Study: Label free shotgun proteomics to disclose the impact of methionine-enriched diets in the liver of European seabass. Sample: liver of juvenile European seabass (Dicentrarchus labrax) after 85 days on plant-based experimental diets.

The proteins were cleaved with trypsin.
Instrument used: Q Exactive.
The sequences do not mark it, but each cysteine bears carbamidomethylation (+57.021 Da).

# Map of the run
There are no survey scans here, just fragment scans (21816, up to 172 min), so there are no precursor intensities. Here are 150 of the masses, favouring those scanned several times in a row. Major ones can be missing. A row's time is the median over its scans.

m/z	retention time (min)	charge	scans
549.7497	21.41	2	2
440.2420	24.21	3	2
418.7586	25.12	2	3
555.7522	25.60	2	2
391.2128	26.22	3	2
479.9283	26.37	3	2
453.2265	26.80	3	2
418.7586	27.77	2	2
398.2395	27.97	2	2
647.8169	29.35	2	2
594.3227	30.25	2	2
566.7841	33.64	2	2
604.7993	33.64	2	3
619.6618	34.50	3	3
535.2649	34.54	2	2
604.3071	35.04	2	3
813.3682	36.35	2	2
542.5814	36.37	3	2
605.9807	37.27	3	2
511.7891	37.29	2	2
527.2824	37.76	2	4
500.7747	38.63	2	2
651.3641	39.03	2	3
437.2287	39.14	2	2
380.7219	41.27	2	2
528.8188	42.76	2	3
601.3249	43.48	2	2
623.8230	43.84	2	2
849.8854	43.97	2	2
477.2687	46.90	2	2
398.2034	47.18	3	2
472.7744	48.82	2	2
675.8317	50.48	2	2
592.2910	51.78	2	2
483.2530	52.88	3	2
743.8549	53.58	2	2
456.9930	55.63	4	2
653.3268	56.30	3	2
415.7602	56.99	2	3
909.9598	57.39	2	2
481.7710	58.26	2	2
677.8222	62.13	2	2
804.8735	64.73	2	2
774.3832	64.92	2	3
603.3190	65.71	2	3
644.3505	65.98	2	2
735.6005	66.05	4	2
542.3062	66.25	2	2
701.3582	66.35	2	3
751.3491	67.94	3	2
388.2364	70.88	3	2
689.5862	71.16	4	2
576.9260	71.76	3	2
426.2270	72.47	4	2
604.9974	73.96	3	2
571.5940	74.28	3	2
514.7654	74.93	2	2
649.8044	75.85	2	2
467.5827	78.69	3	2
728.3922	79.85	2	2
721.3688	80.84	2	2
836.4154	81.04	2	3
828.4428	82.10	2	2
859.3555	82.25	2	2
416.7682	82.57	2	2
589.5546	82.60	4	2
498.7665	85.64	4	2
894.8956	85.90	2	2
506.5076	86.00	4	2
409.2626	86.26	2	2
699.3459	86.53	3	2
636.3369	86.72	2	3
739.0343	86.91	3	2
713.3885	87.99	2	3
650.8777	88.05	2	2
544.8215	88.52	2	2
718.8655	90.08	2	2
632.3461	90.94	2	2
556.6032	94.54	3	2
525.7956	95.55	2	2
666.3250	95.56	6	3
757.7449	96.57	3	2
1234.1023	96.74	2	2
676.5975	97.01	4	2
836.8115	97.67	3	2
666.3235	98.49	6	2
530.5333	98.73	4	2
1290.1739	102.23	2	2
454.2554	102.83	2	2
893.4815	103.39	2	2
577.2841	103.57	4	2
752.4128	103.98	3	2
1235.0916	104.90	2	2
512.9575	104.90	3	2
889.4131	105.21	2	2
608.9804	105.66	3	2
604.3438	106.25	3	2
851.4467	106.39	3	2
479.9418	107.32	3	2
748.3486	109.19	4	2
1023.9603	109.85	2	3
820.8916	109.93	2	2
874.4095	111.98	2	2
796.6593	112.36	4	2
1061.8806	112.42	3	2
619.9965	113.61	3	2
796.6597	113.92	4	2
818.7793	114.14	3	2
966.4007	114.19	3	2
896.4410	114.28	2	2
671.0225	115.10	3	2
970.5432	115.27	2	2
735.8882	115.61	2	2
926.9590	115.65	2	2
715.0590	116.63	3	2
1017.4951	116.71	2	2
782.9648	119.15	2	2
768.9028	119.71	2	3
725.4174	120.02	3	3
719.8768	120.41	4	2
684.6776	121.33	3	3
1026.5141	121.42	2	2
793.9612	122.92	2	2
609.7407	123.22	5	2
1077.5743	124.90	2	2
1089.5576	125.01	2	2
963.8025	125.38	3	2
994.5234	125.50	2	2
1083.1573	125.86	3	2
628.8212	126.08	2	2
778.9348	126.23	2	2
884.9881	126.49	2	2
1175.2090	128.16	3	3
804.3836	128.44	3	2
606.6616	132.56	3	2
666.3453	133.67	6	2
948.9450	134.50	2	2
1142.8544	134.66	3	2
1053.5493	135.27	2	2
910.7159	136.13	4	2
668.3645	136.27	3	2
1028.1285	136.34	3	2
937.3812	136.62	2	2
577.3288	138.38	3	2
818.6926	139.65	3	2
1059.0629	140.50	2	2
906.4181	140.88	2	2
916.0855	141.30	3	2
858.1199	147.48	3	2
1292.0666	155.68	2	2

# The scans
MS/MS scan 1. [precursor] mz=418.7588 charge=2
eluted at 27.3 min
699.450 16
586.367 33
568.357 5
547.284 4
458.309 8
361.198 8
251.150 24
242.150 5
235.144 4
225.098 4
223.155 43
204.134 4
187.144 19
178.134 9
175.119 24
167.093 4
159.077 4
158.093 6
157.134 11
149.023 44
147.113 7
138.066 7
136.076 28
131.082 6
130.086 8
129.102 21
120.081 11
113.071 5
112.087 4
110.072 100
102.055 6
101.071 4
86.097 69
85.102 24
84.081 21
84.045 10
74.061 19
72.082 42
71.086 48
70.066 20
Identified fragments: 175.12: y1; 458.31: y4; 586.37: y5; 699.45: y6; 251.15: b2; 158.09: y1-NH3; 361.20: b3-H2O; 223.16: a2; 242.15: LQ internal; 72.08: immonium V; 84.05: immonium Q-NH3; 86.10: immonium L/I; 101.07: immonium Q; 110.07: immonium H; 112.09: immonium R-NH3
Leading candidate: HLQLAVR
Confidence: 98%

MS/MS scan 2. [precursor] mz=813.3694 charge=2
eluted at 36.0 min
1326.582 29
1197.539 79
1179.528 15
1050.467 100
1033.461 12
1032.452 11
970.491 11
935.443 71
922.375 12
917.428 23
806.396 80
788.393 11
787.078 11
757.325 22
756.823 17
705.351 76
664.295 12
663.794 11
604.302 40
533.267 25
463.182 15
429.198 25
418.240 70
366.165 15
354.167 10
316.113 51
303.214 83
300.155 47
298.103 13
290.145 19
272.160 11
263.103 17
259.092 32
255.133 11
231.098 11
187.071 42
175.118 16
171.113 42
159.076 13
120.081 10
Identified fragments: 303.21: y2; 418.24: y3; 533.27: y4; 604.30: y5; 705.35: y6; 806.40: y7; 935.44: y8; 1050.47: y9; 1197.54: y10; 1326.58: y11; 663.79: y11^2+; 756.82: y13^2+; 171.11: b2; 300.16: b3; 429.20: b4; 788.39: y7-H2O; 917.43: y8-H2O; 1032.45: y9-H2O; 1179.53: y10-H2O; 272.16: a3; 159.08: GE-CO internal; 187.07: GE internal; 231.10: ET internal; 259.09: EE internal; 263.10: FD internal; 298.10: GEE-H2O internal; 316.11: GEE internal; 463.18: GEEF internal; 120.08: immonium F; 664.30: y11^2+ M+1; 757.33: y13^2+ M+1; 1033.46: y9-H2O M+1
Leading candidate: LGEEFDETTADDRK
Confidence: 99%

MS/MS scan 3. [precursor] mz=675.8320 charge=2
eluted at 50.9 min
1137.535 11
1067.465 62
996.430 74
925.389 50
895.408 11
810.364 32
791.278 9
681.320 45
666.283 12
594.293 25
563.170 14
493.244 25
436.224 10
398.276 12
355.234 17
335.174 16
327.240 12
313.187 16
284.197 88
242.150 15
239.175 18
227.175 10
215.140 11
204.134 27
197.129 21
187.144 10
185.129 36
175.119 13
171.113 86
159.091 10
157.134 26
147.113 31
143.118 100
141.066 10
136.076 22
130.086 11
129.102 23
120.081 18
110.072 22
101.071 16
Identified fragments: 147.11: y1; 204.13: y2; 335.17: y3; 436.22: y4; 493.24: y5; 594.29: y6; 681.32: y7; 810.36: y8; 925.39: y9; 996.43: y10; 1067.47: y11; 171.11: b2; 284.20: b3; 355.23: b4; 129.10: y1-H2O; 130.09: y1-NH3; 143.12: a2; 327.24: a4; 157.13: LA-CO internal; 185.13: LA internal; 227.18: IL internal
Leading candidate: GILAADESTGTMGK
Confidence: 98%

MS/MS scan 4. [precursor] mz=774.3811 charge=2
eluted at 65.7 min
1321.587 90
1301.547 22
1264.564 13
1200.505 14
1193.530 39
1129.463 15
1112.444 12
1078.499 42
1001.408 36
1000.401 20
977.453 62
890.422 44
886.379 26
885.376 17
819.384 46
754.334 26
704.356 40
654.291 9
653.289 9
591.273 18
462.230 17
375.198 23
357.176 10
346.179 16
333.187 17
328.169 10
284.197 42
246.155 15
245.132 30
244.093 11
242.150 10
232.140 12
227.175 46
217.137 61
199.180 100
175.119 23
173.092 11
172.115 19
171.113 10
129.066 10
Identified fragments: 175.12: y1; 232.14: y2; 333.19: y3; 462.23: y4; 591.27: y5; 704.36: y6; 819.38: y7; 890.42: y8; 977.45: y9; 1078.50: y10; 1193.53: y11; 1264.56: y12; 1321.59: y13; 227.18: b2; 284.20: b3; 199.18: a2; 129.07: GA internal; 171.11: LG internal; 242.15: LGA internal; 244.09: GAD internal; 357.18: LGAD internal
Leading candidate: ILGADTSADLEETGR
Confidence: 99%
Probable co-eluting peptide: MLTAQDMTYDEAR (2+), giving 245.13: b2; 246.16: y2; 346.18: b3; 375.20: y3; 653.29: y5; 754.33: y6; 885.38: y7; 1000.40: y8

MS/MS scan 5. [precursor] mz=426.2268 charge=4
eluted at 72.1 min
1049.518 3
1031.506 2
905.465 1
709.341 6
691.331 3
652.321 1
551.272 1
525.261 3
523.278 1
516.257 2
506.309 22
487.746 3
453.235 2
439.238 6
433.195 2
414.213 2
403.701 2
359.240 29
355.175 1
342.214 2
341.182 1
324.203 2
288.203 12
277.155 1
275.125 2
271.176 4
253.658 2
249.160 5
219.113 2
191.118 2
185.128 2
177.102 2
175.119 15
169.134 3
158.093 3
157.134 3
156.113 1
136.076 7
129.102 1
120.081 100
Identified fragments: 175.12: y1; 288.20: y2; 359.24: y3; 506.31: y4; 253.66: y4^2+; 277.16: b2; 414.21: b3; 551.27: b4; 652.32: b5; 709.34: b6; 355.18: b6^2+; 403.70: b7^2+; 905.47: b8; 453.24: b8^2+; 1049.52: b10; 525.26: b10^2+; 158.09: y1-NH3; 271.18: y2-NH3; 342.21: y3-NH3; 691.33: b6-H2O; 487.75: b9-H2O^2+; 1031.51: b10-H2O; 516.26: b10-H2O^2+; 249.16: a2; 523.28: a4; 157.13: AL-CO internal; 185.13: AL internal; 191.12: FA-CO internal; 219.11: FA internal; 275.13: HH internal; 341.18: GPVS internal; 433.20: HHTG internal; 120.08: immonium F; 136.08: immonium Y
Leading candidate: LYHHTGPVSGFFALR
Confidence: 99%

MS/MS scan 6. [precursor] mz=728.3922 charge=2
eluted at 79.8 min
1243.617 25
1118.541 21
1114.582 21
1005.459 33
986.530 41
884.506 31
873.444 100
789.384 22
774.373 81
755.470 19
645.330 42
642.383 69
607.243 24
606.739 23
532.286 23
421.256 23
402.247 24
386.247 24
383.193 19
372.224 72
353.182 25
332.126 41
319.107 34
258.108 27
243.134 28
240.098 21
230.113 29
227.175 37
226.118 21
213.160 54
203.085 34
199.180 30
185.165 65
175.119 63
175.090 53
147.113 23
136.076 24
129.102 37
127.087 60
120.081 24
Identified fragments: 175.12: y1; 402.25: y4; 645.33: y6; 774.37: y7; 873.44: y8; 986.53: y9; 1114.58: y10; 1243.62: y11; 213.16: b2; 185.17: a2; 240.10: EAG-H2O internal; 258.11: EAG internal
Leading candidate: VLEQLVENEAGVR
Confidence: 99%

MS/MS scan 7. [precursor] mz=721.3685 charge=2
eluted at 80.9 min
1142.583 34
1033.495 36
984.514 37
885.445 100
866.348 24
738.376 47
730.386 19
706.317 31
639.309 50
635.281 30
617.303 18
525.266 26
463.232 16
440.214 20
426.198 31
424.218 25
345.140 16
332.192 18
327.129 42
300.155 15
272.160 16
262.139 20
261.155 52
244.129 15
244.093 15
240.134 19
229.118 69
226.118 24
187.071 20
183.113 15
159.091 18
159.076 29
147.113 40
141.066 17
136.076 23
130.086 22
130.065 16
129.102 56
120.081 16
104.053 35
Identified fragments: 147.11: y1; 261.16: y2; 424.22: y3; 525.27: y4; 639.31: y5; 738.38: y6; 885.45: y7; 984.51: y8; 1142.58: y10; 229.12: b2; 300.16: b3; 129.10: y1-H2O; 130.09: y1-NH3; 244.13: y2-NH3; 440.21: b5-H2O; 272.16: a3; 141.07: GT-H2O internal; 159.08: GT internal; 187.07: N(deam)A internal; 244.09: N(deam)AG internal; 345.14: N(deam)AGT internal; 120.08: immonium F; 136.08: immonium Y
Leading candidate: LN(deam)AGTVFVNTYNK
Confidence: 99%

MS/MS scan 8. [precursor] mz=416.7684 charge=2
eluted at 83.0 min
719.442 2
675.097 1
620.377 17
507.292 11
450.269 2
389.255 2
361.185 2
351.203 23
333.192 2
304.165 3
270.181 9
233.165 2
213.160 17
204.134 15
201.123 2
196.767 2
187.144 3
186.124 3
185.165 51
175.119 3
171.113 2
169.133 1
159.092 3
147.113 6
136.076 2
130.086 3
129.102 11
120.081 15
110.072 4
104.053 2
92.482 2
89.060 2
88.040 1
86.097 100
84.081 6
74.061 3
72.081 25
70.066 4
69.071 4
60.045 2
Identified fragments: 147.11: y1; 204.13: y2; 351.20: y3; 450.27: y4; 507.29: y5; 620.38: y6; 719.44: y7; 213.16: b2; 129.10: y1-H2O; 130.09: y1-NH3; 186.12: y2-H2O; 333.19: y3-H2O; 185.17: a2; 171.11: IG internal; 270.18: VIG internal; 304.17: GVF internal; 361.19: GVFG internal; 72.08: immonium V; 84.08: immonium K-NH3; 86.10: immonium L/I; 120.08: immonium F
Leading candidate: IVIGVFGK
Confidence: 99%

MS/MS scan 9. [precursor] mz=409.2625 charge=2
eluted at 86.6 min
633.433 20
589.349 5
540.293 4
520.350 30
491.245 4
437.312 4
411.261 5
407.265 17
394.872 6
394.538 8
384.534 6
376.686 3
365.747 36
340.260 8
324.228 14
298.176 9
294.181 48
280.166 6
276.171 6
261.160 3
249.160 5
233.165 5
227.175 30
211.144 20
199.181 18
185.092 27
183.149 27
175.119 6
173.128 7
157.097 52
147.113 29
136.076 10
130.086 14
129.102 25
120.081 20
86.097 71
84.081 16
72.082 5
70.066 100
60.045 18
Identified fragments: 147.11: y1; 294.18: y2; 407.27: y3; 520.35: y4; 633.43: y5; 365.75: y6^2+; 185.09: b2; 298.18: b3; 411.26: b4; 129.10: y1-H2O; 130.09: y1-NH3; 276.17: y2-H2O; 280.17: b3-H2O; 60.05: a1; 157.10: a2; 183.15: PL-CO internal; 199.18: LL-CO internal; 211.14: PL internal; 227.18: LL internal; 233.17: IF-CO internal; 261.16: IF internal; 324.23: PLL internal; 340.26: LLI internal; 437.31: PLLI internal; 70.07: immonium P; 84.08: immonium K-NH3; 86.10: immonium L/I; 120.08: immonium F
Leading candidate: SPLLIFK
Confidence: 99%

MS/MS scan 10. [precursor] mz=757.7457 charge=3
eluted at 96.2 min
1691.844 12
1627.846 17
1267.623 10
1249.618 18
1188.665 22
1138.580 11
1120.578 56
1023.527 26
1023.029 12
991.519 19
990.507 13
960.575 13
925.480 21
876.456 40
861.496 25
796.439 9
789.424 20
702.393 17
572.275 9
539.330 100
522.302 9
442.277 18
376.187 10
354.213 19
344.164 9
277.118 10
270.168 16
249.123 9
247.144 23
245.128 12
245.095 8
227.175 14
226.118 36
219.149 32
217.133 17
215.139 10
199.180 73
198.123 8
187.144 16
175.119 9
Identified fragments: 175.12: y1; 442.28: y4; 539.33: y5; 270.17: y5^2+; 702.39: y6; 789.42: y7; 876.46: y8; 1023.53: y9; 1120.58: y10; 1249.62: y11; 1691.84: y15; 1023.03: y18^2+; 227.18: b2; 522.30: y5-NH3; 1627.85: y15-CH4SO; 199.18: a2; 198.12: PQ-CO internal; 217.13: PF-CO internal; 226.12: PQ internal; 245.10: PM(ox) internal; 245.13: PF internal; 344.16: PM(ox)V internal; 354.21: PQK internal; 572.28: PM(ox)VVE internal
Leading candidate: LIPQKPM(ox)VVEPFSSYPPLGR
Confidence: 99%

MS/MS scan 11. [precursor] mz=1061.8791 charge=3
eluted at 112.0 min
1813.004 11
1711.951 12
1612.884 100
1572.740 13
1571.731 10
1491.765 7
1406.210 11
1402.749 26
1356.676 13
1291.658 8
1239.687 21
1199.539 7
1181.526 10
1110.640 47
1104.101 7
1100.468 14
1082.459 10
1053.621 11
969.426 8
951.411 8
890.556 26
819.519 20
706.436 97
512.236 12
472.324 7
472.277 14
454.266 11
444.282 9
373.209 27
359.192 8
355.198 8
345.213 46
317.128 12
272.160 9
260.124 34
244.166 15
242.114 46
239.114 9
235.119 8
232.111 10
Identified fragments: 472.32: y4; 706.44: y6; 819.52: y7; 890.56: y8; 1053.62: y9; 1110.64: y10; 1239.69: y11; 1402.75: y12; 1612.88: y14; 1711.95: y15; 1813.00: y16; 1104.10: y20^2+; 1406.21: y26^2+; 260.12: b3; 373.21: b4; 472.28: b5; 1571.73: b16; 242.11: b3-H2O; 355.20: b4-H2O; 454.27: b5-H2O; 345.21: a4; 444.28: a5; 235.12: PH internal; 239.11: TH internal; 272.16: TGI internal; 1572.74: b16 M+1
Leading candidate: TTGIVMDSGDGVTHTVPIYEGYALPHAILR
Confidence: 99%

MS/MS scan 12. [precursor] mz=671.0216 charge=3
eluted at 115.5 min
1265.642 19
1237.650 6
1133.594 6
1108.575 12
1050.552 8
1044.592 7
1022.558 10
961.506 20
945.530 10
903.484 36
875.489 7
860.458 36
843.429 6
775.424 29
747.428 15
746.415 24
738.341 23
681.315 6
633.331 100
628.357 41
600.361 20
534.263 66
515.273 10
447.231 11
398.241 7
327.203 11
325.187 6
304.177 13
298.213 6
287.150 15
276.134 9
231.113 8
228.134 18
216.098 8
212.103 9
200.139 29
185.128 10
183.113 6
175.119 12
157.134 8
Identified fragments: 175.12: y1; 447.23: y4; 534.26: y5; 633.33: y6; 746.42: y7; 860.46: y8; 961.51: y9; 1108.58: y10; 304.18: b2; 515.27: b4; 628.36: b5; 775.42: b6; 903.48: b7; 1050.55: b8; 1265.64: b10; 843.43: y8-NH3; 287.15: b2-NH3; 1133.59: b9-H2O; 600.36: a5; 747.43: a6; 875.49: a7; 1022.56: a8; 1237.65: a10; 200.14: NI-CO internal; 212.10: PN internal; 216.10: TN internal; 228.13: NI internal; 276.13: FQ internal; 325.19: PNI internal; 327.20: NIV internal
Leading candidate: FRPNIFQFTNIVSNASR
Confidence: 99%

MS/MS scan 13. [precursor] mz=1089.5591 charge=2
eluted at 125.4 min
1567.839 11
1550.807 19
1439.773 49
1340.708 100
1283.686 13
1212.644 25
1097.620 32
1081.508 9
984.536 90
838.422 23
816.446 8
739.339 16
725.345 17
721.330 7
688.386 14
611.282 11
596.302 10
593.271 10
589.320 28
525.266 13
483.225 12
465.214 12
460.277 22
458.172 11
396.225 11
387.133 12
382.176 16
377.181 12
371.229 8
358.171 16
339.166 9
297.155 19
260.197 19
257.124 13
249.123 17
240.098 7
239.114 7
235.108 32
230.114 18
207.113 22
Identified fragments: 260.20: y2; 460.28: y4; 589.32: y5; 688.39: y6; 816.45: y7; 984.54: y9; 1097.62: y10; 1212.64: y11; 1283.69: y12; 1340.71: y13; 1439.77: y14; 1567.84: y15; 235.11: b2; 382.18: b3; 483.23: b4; 611.28: b5; 739.34: b6; 371.23: y3-H2O; 1550.81: y15-NH3; 465.21: b4-H2O; 593.27: b5-H2O; 721.33: b6-H2O; 207.11: a2; 230.11: TQ internal; 249.12: FT internal; 257.12: QQ internal; 297.16: PAQ internal; 358.17: TQQ internal; 377.18: FTQ internal; 396.23: PAQV internal; 525.27: PAQVE internal; 596.30: PAQVEA internal
Leading candidate: AYFTQQVGADLPAQVEAELK
Confidence: 99%

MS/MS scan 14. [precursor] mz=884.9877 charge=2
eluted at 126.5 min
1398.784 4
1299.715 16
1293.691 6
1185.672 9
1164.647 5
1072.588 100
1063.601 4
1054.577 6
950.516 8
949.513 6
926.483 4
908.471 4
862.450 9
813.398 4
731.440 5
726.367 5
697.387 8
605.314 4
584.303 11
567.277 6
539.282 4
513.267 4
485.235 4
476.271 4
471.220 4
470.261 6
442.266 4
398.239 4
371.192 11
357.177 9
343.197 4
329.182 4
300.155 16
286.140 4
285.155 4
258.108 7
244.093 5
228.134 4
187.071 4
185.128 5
Identified fragments: 476.27: y4; 605.31: y5; 862.45: y8; 1072.59: y10; 1185.67: y11; 1299.72: y12; 1398.78: y13; 185.13: b2; 300.16: b3; 371.19: b4; 470.26: b5; 584.30: b6; 697.39: b7; 1054.58: y10-H2O; 567.28: b6-NH3; 343.20: a4; 442.27: a5; 187.07: AD internal; 228.13: NI internal; 258.11: ADA internal; 285.16: AVN internal; 286.14: DAV internal; 357.18: ADAV internal; 398.24: AVNI internal
Leading candidate: IADAVNIPLGSLEESLK
Confidence: 99%

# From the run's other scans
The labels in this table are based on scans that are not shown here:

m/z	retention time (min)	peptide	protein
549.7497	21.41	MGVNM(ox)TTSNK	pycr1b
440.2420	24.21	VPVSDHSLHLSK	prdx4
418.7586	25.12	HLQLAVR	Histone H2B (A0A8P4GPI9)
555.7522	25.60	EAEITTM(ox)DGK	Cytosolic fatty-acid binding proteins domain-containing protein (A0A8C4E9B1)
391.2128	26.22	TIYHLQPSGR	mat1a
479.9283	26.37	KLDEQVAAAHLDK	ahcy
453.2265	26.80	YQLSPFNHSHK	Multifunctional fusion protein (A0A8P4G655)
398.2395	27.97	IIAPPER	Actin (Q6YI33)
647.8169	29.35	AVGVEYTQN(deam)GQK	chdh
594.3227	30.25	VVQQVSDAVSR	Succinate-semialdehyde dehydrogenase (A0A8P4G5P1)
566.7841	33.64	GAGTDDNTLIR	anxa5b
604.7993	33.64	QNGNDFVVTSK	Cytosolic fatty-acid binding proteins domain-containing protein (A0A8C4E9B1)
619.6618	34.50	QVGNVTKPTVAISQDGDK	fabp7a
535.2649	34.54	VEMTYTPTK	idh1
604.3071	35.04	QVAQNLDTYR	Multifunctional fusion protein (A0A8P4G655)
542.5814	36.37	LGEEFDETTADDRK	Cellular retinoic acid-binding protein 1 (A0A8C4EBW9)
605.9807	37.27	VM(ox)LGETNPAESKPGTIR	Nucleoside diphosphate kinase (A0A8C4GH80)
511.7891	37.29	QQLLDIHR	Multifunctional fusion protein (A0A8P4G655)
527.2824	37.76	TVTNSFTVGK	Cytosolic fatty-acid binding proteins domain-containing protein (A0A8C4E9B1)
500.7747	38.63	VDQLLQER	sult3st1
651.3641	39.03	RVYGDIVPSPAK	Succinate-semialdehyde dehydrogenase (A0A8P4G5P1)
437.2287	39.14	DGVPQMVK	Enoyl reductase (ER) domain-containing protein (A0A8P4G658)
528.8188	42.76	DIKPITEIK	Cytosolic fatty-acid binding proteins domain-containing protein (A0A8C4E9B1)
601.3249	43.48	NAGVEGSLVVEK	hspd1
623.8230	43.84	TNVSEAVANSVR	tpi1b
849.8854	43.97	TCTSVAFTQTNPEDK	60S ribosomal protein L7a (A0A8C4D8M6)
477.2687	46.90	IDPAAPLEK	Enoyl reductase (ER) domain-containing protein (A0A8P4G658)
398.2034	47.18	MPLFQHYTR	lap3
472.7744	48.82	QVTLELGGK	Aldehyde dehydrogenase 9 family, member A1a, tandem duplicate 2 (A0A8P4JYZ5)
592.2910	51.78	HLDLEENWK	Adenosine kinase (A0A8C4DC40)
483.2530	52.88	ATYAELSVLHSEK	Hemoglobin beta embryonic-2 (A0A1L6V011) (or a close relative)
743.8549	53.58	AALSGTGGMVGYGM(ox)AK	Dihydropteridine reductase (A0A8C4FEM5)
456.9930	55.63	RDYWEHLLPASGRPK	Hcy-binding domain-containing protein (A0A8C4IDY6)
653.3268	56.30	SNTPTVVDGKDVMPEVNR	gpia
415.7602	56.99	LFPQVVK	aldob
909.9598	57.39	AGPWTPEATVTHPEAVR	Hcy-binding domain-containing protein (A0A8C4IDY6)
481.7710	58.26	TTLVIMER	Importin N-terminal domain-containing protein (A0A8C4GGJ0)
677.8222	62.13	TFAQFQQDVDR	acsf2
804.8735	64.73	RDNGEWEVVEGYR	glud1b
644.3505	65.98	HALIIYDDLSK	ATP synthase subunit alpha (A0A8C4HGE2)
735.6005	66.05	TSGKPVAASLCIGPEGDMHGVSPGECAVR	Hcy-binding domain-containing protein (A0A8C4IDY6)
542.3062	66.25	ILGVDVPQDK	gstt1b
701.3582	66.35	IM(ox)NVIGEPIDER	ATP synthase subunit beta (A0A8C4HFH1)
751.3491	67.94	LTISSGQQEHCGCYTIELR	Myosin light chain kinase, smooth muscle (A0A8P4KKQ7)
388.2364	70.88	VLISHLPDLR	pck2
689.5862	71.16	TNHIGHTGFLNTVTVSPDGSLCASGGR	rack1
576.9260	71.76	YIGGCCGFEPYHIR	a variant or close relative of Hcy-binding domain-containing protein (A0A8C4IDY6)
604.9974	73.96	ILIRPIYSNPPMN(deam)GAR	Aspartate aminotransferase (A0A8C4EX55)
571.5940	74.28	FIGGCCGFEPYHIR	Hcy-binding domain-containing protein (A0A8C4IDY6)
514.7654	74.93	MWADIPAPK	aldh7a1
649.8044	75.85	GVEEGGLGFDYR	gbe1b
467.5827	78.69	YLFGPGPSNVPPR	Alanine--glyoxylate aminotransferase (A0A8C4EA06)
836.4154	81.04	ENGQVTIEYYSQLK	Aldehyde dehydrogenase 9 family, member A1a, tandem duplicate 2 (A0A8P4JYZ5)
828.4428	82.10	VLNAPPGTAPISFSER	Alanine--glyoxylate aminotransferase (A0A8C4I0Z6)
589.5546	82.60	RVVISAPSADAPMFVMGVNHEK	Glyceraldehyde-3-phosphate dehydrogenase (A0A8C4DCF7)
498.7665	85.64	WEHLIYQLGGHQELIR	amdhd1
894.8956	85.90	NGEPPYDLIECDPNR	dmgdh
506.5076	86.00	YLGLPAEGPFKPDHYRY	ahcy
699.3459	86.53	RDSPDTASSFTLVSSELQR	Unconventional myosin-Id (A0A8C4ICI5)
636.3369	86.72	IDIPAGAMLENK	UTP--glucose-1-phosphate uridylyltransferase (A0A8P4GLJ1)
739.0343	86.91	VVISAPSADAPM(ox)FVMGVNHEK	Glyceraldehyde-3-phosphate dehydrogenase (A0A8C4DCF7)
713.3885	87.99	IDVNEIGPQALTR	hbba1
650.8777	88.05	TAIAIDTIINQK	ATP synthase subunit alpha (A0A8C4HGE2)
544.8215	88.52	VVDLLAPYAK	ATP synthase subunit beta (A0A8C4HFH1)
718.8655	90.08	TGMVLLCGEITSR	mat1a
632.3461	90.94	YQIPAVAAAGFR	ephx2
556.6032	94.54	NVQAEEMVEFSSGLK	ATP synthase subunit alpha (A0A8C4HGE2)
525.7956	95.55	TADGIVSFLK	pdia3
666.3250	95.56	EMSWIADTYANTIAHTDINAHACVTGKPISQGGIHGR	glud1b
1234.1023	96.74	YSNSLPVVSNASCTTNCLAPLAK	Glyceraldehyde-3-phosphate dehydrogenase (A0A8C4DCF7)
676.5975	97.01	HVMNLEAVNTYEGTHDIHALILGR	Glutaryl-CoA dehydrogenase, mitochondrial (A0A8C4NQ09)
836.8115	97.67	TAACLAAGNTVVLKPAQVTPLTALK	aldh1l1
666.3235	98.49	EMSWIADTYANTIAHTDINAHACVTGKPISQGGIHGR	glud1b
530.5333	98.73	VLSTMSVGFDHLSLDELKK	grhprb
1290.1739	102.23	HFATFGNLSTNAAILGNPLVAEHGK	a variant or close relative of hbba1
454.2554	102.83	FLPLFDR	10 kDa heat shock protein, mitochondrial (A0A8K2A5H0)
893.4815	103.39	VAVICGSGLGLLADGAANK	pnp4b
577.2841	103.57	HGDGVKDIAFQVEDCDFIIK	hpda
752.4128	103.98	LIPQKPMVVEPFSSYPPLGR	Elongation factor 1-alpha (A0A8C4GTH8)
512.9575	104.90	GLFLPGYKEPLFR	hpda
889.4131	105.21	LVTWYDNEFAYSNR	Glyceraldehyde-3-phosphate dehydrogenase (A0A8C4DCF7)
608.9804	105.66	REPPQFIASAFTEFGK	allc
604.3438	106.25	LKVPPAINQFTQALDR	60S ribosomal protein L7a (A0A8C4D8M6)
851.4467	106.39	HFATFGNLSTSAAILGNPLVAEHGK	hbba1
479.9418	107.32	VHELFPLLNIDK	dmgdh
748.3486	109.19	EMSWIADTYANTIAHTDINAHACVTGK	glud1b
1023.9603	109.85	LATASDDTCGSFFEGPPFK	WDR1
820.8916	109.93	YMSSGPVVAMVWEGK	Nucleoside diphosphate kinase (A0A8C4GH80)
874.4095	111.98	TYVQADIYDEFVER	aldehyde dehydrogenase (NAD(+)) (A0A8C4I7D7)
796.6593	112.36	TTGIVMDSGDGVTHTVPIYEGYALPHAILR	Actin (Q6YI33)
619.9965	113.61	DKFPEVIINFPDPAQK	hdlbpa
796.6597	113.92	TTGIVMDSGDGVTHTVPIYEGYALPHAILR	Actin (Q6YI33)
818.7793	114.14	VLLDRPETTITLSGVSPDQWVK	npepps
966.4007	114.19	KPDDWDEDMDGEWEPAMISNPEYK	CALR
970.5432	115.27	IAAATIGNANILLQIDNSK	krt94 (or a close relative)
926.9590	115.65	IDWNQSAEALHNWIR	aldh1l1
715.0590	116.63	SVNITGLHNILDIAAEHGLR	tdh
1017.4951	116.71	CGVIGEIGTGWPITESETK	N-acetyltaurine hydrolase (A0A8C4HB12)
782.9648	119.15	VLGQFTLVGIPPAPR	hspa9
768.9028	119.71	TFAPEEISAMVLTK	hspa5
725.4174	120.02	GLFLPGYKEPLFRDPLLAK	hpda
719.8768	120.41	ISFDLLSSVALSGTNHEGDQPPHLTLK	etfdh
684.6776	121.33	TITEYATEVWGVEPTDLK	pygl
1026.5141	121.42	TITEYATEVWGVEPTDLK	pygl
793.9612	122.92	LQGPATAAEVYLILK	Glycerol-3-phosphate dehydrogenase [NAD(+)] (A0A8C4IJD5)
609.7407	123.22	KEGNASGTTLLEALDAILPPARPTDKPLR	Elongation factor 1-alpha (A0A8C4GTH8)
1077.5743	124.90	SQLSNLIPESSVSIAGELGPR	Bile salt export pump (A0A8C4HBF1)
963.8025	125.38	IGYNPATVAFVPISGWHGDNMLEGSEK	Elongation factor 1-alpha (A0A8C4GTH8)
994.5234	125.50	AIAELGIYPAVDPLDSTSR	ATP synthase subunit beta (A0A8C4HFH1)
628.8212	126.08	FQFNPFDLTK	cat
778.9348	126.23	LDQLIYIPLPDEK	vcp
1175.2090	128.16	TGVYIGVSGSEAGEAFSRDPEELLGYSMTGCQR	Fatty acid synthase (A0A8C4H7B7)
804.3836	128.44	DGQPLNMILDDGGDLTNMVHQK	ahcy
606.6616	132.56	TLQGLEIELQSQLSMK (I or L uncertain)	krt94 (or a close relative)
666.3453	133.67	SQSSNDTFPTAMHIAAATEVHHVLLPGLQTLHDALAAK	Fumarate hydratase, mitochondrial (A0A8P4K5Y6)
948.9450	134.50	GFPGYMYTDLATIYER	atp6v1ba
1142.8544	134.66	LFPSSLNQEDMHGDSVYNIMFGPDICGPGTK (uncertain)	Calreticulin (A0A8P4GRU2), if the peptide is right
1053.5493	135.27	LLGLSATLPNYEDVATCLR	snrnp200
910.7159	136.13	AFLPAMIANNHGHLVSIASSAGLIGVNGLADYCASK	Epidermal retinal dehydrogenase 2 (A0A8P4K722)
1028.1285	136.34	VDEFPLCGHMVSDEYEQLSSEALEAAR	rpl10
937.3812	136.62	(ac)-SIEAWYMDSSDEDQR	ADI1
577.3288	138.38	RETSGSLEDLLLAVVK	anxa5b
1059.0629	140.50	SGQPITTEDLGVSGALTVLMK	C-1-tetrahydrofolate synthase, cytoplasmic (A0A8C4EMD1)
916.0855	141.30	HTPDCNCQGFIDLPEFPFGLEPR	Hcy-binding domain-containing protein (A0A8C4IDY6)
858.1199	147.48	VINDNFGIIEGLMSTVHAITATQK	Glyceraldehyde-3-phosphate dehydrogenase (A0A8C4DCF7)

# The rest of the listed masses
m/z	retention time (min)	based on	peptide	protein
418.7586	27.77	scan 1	HLQLAVR	Histone H2B (A0A8P4GPI9)
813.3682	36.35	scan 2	LGEEFDETTADDRK	Cellular retinoic acid-binding protein 1 (A0A8C4EBW9)
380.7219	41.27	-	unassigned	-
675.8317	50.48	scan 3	GILAADESTGTMGK	aldob
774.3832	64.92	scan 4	ILGADTSADLEETGR	ATP synthase subunit alpha (A0A8C4HGE2)
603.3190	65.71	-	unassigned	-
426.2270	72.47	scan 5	LYHHTGPVSGFFALR	Alanine--glyoxylate aminotransferase (A0A8C4EA06)
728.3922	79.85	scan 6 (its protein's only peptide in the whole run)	VLEQLVENEAGVR	IRF3 (rests on one peptide)
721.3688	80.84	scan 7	LN(deam)AGTVFVNTYNK	aldh1l1
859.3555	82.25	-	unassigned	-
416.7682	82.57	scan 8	IVIGVFGK	ppib
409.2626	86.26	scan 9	SPLLIFK	Aldehyde dehydrogenase 9 family, member A1a, tandem duplicate 2 (A0A8P4JYZ5)
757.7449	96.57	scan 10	LIPQKPM(ox)VVEPFSSYPPLGR	Elongation factor 1-alpha (A0A8C4GTH8)
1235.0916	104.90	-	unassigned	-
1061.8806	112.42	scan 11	TTGIVMDSGDGVTHTVPIYEGYALPHAILR	Actin (Q6YI33)
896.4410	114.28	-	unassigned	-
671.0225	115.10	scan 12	FRPNIFQFTNIVSNASR	Isochorismatase domain containing 2 (A0A8C4DFE2)
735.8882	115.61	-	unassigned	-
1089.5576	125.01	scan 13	AYFTQQVGADLPAQVEAELK	pck2
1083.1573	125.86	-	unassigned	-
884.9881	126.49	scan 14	IADAVNIPLGSLEESLK	si:ch211-161h7.8
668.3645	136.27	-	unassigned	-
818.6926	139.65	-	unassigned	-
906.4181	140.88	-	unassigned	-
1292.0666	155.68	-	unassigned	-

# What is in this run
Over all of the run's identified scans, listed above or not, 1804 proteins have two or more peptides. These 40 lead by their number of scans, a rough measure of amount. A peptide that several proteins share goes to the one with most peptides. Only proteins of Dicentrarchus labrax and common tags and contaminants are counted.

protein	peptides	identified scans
Hcy-binding domain-containing protein (A0A8C4IDY6)	30	265
Actin (Q6YI33)	35	182
Glyceraldehyde-3-phosphate dehydrogenase (A0A8C4DCF7)	24	177
Ba1 globin, like (hbba1, A0A8C4DPK7)	24	147
Fatty acid synthase (A0A8C4H7B7)	81	127
glutamate dehydrogenase [NAD(P)(+)] (glud1b, A0A8C4IDJ8)	43	121
Spectrin alpha chain, non-erythrocytic 1 (sptan1, A0A8C4ER16)	92	111
10-formyltetrahydrofolate dehydrogenase (aldh1l1, A0A8P4KKV0)	46	105
Globin domain-containing protein (LOC127357144, A0A8P4KR17)	16	96
Myosin-9 (LOC127357124, A0A8C4IEF8)	77	95
Clathrin heavy chain (cltca, A0A8P4G7Q3)	75	95
Elongation factor 1-alpha (LOC127358272, A0A8C4GTH8)	25	93
ATP-citrate synthase (A0A8C4HXR0)	47	92
ATP synthase subunit beta (LOC127378844, A0A8C4HFH1)	31	91
Tubulin beta chain (tubb2b, A0A8P4FVI1)	40	89
Cytosolic fatty-acid binding proteins domain-containing protein (A0A8C4E9B1)	15	87
Endoplasmin (A0A8C4HS86)	40	85
Beta-enolase (A0A8C4E093)	24	84
Spectrin beta chain (sptbn2, A0A8C4DBY1)	71	80
Alpha-1,4 glucan phosphorylase (pygl, A0A8C4IMS3)	43	80
Aldehyde dehydrogenase 9 family, member A1a, tandem duplicate 2 (LOC127350611, A0A8P4JYZ5)	28	80
phosphoenolpyruvate carboxykinase (GTP) (pck2, A0A8C4DW15)	33	76
Protein disulfide-isomerase (PDI, U3LS30)	33	75
Dimethylglycine dehydrogenase, mitochondrial (dmgdh, A0A8C4DC00)	36	74
aldehyde dehydrogenase (NAD(+)) (LOC127367446, A0A8C4I7D7)	31	74
Fructose-bisphosphate aldolase (aldob, A0A8C4EGH7)	22	73
C-1-tetrahydrofolate synthase, cytoplasmic (A0A8C4EMD1)	37	68
Protein disulfide-isomerase (pdia3, A0A8C4DMZ4)	33	67
Homogentisate 1,2-dioxygenase (HGD, E6ZIJ5)	30	65
Pyruvate carboxylase (LOC127379184, A0A8C4HME9)	38	63
4-hydroxyphenylpyruvate dioxygenase (hpda, A0A8C4GVK9)	26	63
Endoplasmic reticulum chaperone BIP (hspa5, A0A8C4DJ82)	29	62
Heat shock protein 8 (A0A8P4KLS4)	33	60
UTP--glucose-1-phosphate uridylyltransferase (LOC127355046, A0A8P4GLJ1)	33	59
acetyl-CoA carboxylase (acaca, A0A8C4HG19)	53	58
adenosylhomocysteinase (ahcy, A0A8C4GPH7)	23	58
Myosin heavy chain 11 (myh11a, A0A8C4HPL7)	48	57
IQ motif containing GTPase activating protein 2 (iqgap2, A0A8C4IQQ0)	46	55
Actinin alpha 4 (actn4, A0A8C4H9R5)	40	55
Elongation factor 2 (LOC127349691, A0A8C4GKB0)	38	55